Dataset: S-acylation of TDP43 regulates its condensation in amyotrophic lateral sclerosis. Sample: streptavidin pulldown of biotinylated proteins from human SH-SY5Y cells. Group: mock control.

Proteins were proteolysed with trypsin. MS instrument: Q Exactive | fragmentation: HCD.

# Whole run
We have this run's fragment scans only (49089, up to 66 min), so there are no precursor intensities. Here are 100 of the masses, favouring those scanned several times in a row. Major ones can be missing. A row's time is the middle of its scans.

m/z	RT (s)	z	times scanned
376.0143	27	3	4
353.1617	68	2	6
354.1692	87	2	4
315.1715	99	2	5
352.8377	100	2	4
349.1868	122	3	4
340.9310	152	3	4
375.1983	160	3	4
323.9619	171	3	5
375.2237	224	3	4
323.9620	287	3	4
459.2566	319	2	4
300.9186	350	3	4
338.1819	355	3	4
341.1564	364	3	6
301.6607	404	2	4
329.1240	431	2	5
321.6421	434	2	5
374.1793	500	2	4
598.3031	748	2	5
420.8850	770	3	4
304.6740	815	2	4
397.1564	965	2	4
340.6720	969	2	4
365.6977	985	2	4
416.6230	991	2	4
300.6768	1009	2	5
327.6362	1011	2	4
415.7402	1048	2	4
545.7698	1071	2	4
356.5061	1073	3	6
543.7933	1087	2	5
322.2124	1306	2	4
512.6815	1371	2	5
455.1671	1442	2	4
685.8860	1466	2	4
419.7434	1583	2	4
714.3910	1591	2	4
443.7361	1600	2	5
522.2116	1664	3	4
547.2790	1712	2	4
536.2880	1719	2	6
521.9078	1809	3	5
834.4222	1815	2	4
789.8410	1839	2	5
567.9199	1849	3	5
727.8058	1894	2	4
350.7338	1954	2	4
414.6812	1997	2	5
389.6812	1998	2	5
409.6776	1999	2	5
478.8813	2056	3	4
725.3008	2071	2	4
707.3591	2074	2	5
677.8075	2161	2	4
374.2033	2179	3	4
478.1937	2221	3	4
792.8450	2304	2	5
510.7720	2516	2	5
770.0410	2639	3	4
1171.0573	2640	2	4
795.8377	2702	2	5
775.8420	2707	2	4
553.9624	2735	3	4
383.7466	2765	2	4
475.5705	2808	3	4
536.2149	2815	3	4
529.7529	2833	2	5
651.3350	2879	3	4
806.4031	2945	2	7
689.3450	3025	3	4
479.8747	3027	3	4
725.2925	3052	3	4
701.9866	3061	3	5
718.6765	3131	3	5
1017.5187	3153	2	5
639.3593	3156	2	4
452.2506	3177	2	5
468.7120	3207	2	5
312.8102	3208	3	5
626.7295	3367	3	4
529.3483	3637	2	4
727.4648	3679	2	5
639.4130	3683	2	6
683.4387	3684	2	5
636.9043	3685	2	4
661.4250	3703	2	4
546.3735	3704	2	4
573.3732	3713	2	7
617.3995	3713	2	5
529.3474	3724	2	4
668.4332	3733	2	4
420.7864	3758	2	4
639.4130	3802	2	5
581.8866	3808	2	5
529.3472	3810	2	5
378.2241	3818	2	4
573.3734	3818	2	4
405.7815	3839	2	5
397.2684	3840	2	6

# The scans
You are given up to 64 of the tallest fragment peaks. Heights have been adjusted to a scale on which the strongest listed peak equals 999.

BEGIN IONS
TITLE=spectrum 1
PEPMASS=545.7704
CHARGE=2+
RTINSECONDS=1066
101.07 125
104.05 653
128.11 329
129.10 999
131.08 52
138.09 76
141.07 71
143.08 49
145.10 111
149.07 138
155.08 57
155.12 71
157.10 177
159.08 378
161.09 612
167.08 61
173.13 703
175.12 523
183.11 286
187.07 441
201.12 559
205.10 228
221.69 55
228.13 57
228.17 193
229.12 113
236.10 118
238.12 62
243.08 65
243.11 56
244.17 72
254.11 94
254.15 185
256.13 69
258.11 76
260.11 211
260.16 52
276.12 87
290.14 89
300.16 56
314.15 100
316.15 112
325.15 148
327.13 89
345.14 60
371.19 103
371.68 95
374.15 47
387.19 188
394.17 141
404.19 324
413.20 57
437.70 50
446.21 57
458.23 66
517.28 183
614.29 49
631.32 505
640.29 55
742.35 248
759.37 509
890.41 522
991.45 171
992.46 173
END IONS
Proposed sequence: VTMQNLNDR, 99%
Source protein: Keratin, type I cytoskeletal 10 (KRT10, P13645) (or a close relative), a common contaminant
Fragment ions: immonium Q at 101.07 | immonium M at 104.05 | a2 at 173.13 | y1 at 175.12 | b2-H2O at 183.11 | b2 at 201.12 | int NL at 228.13 | int QN at 243.11 | int MQ at 260.11 | y2 at 290.14 | b3-H2O at 314.15 | y6-H2O++ at 371.19 | y6-NH3++ at 371.68 | int MQN at 374.15 | y3 at 404.19 | y4 at 517.28 | y5-NH3 at 614.29 | y5 at 631.32 | y6-NH3 at 742.35 | y6 at 759.37 | y7 at 890.41 | y8 at 991.45 | y8 isotope at 992.46

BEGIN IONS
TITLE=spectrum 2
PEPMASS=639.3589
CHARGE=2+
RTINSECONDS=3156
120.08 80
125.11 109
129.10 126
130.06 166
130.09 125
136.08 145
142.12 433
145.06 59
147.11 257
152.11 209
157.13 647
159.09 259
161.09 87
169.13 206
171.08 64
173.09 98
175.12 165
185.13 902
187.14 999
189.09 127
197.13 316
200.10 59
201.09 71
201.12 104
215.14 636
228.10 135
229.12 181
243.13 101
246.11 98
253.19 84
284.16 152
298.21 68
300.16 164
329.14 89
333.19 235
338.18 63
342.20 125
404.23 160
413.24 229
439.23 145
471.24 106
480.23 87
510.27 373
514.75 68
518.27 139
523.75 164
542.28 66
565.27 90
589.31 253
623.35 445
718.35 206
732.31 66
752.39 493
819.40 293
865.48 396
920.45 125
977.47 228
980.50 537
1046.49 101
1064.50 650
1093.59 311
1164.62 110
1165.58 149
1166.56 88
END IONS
Proposed sequence: LALDIEIATYR, 50% / LALDLEIATYR, 50%
The I/L forms fit the peaks equally well.
Source protein: Keratin, type II cytoskeletal 1 (KRT1, P04264) (or a close relative), a common contaminant
Fragment ions for the first candidate: immonium Y at 136.08 | a2 at 157.13 | y1 at 175.12 | b2 at 185.13 | b3 at 298.21 | int ALD at 300.16 | y2 at 338.18 | int LDI at 342.20 | b4 at 413.24 | y3 at 439.23 | int LDIE at 471.24 | y4 at 510.27 | y5 at 623.35 | y6 at 752.39 | y7 at 865.48 | y8 at 980.50 | y9 at 1093.59 | y10 at 1164.62

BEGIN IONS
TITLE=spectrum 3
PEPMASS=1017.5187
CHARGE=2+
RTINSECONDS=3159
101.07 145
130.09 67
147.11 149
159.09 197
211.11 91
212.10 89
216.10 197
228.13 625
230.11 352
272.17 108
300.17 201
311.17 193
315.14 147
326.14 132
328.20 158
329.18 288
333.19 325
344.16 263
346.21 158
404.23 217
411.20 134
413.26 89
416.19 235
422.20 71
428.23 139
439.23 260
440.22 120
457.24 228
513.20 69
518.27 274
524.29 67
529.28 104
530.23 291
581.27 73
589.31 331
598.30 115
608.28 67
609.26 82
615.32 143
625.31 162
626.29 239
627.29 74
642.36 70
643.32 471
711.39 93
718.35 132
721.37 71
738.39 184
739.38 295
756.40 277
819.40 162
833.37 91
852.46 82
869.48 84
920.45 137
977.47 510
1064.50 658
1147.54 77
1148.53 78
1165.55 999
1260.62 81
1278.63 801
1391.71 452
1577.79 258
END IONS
Proposed sequence: INTQWLLTSGTTEANAWK, 99%
Source protein: Streptavidin (P22629, Streptomyces avidinii), a common contaminant
Fragment ions: immonium Q at 101.07 | y1-NH3 at 130.09 | y1 at 147.11 | immonium W at 159.09 | b2-NH3 at 211.11 | int TQ-H2O at 212.10 | int NT at 216.10 | b2 at 228.13 | int TQ at 230.11 | int WL-CO at 272.17 | int WL at 300.17 | b3-H2O at 311.17 | int QW at 315.14 | int NTQ-H2O at 326.14 | b3 at 329.18 | y2 at 333.19 | int NTQ at 344.16 | y3 at 404.23 | int TQW at 416.19 | int QWL at 428.23 | b4-H2O at 439.23 | b4 at 457.24 | y4 at 518.27 | y5 at 589.31 | a5 at 615.32 | b5-H2O at 625.31 | b5-NH3 at 626.29 | b5 at 643.32 | y6 at 718.35 | b6-H2O at 738.39 | b6-NH3 at 739.38 | b6 at 756.40 | y7 at 819.40 | b7-NH3 at 852.46 | b7 at 869.48 | y8 at 920.45 | y9 at 977.47 | y10 at 1064.50 | y11-H2O at 1147.54 | y11-NH3 at 1148.53 | y11 at 1165.55 | y12-H2O at 1260.62 | y12 at 1278.63 | y13 at 1391.71 | y14 at 1577.79

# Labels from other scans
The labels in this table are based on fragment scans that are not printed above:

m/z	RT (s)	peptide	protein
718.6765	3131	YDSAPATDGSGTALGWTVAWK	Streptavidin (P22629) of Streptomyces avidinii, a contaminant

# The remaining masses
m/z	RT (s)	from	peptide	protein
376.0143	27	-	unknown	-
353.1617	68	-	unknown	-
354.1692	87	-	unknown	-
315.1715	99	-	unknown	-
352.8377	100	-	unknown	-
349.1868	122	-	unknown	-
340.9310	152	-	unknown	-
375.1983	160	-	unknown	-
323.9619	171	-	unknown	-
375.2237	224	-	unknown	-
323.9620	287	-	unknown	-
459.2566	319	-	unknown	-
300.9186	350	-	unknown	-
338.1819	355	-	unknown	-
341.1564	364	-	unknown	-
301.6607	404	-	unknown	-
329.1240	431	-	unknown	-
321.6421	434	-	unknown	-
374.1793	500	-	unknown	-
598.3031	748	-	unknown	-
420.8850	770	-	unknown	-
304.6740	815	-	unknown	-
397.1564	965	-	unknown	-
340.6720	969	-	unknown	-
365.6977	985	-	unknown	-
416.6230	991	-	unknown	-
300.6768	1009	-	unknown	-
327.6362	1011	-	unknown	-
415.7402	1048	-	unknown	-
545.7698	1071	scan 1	VTMQNLNDR	KRT10 (or a close relative), a contaminant
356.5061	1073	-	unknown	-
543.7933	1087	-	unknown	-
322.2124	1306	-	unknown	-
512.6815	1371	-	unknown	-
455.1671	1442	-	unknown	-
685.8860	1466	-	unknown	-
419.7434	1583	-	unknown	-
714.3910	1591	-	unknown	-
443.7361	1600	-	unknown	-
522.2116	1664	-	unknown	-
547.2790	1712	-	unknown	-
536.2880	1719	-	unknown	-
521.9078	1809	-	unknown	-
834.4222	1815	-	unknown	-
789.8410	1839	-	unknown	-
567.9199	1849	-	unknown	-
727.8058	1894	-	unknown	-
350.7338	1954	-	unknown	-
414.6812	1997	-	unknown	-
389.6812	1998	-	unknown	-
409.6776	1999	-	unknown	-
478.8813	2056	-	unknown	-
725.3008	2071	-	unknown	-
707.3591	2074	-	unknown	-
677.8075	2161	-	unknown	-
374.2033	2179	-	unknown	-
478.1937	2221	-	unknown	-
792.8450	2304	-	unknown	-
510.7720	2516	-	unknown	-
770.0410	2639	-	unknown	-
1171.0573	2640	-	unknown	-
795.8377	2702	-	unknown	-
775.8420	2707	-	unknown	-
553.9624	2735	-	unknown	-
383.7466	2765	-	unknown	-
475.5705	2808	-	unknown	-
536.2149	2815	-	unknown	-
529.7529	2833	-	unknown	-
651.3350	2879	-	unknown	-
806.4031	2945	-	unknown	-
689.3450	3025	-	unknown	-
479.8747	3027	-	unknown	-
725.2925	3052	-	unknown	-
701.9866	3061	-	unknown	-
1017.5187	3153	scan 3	INTQWLLTSGTTEANAWK	Streptavidin (P22629) of Streptomyces avidinii, a contaminant
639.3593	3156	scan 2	LALDIEIATYR (I or L uncertain)	KRT1 (or a close relative), a contaminant
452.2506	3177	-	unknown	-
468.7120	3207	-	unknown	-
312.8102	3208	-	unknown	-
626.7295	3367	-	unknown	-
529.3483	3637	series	probably an ethoxylated polymer, one of a series 44.026 Da apart in neutral mass	-
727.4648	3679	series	probably an ethoxylated polymer, one of a series 44.026 Da apart in neutral mass	-
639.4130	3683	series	probably an ethoxylated polymer, one of a series 44.026 Da apart in neutral mass	-
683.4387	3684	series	probably an ethoxylated polymer, one of a series 44.026 Da apart in neutral mass	-
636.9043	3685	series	probably an ethoxylated polymer, one of a series 44.026 Da apart in neutral mass	-
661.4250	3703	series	probably an ethoxylated polymer, one of a series 44.026 Da apart in neutral mass	-
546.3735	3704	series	probably an ethoxylated polymer, one of a series 44.026 Da apart in neutral mass	-
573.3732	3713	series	probably an ethoxylated polymer, one of a series 44.026 Da apart in neutral mass	-
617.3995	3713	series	probably an ethoxylated polymer, one of a series 44.026 Da apart in neutral mass	-
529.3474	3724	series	probably an ethoxylated polymer, one of a series 44.026 Da apart in neutral mass	-
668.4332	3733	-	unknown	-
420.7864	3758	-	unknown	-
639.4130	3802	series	probably an ethoxylated polymer, one of a series 44.026 Da apart in neutral mass	-
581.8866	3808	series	probably an ethoxylated polymer, one of a series 44.026 Da apart in neutral mass	-
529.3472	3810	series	probably an ethoxylated polymer, one of a series 44.026 Da apart in neutral mass	-
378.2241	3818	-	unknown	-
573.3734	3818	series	probably an ethoxylated polymer, one of a series 44.026 Da apart in neutral mass	-
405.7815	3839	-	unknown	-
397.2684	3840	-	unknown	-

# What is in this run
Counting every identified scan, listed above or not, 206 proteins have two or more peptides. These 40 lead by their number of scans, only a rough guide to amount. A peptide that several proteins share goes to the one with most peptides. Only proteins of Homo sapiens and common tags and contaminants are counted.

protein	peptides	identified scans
Streptavidin (P22629, Streptomyces avidinii), a common contaminant	80	1549
Keratin, type II cytoskeletal 1 (KRT1, P04264), a common contaminant	53	235
Keratin, type I cytoskeletal 10 (KRT10, P13645), a common contaminant	32	151
Trypsin (P00761, Sus scrofa), a common contaminant	16	130
Keratin, type I cytoskeletal 9 (KRT9, P35527), a common contaminant	33	103
Keratin, type II cytoskeletal 2 epidermal (KRT2, P35908), a common contaminant	39	77
Large ribosomal subunit protein uL30 (RPL7, P18124)	13	40
Keratin, type I cytoskeletal 14 (KRT14, P02533), a common contaminant	19	39
L-lactate dehydrogenase A chain (LDHA, P00338)	20	38
Actin, cytoplasmic 2 (ACTG1, P63261) (or a close relative)	15	37
Small ribosomal subunit protein uS3 (RPS3, P23396)	14	36
Histone H2AX (H2AX, P16104) (or a close relative)	7	32
ADP-ribosylation factor 1 (ARF1, P84077) (or a close relative)	10	26
Large ribosomal subunit protein uL10 (RPLP0, P05388)	14	25
Albumin (ALB, P02769, Bos taurus), a common contaminant	18	24
Small ribosomal subunit protein uS7 (RPS5, P46782)	11	24
Elongation factor 2 (EEF2, P13639)	20	22
Tubulin beta chain (TUBB, P07437)	17	21
Interleukin enhancer-binding factor 3 (ILF3, Q12906)	18	20
Small ribosomal subunit protein uS5 (RPS2, P15880)	11	20
Keratin, type II cytoskeletal 5 (KRT5, P13647), a common contaminant	13	18
Large ribosomal subunit protein uL1 (RPL10A, P62906)	11	18
Small ribosomal subunit protein uS4 (RPS9, P46781)	9	18
Poly [ADP-ribose] polymerase 1 (PARP1, P09874)	16	17
Tubulin alpha-1B chain (TUBA1B, P68363) (or a close relative)	13	17
Heat shock protein HSP 90-beta (HSP90AB1, P08238)	12	17
Hornerin (HRNR, Q86YZ3), a common contaminant	14	15
Keratin, type II cytoskeletal 6C (KRT6C, P48668) (or a close relative), a common contaminant	14	14
Desmoplakin (DSP, P15924)	12	13
Elongation factor 1-alpha 1 (EEF1A1, P68104) (or a close relative)	10	13
Small COPII coat GTPase SAR1A (SAR1A, Q9NR31)	9	13
Histone H2B type 1-J (H2BC11, P06899) (or a close relative)	6	13
Heterogeneous nuclear ribonucleoprotein U (HNRNPU, Q00839)	11	12
L-lactate dehydrogenase B chain (LDHB, P07195)	11	12
T-complex protein 1 subunit delta (CCT4, P50991)	11	12
Small ribosomal subunit protein eS4, X isoform (RPS4X, P62701)	9	12
Ribosomal L1 domain-containing protein 1 (RSL1D1, O76021)	11	11
Large ribosomal subunit protein uL13 (RPL13A, P40429)	9	11
Filamin-A (FLNA, P21333)	9	11
Small ribosomal subunit protein uS13 (RPS18, P62269)	8	11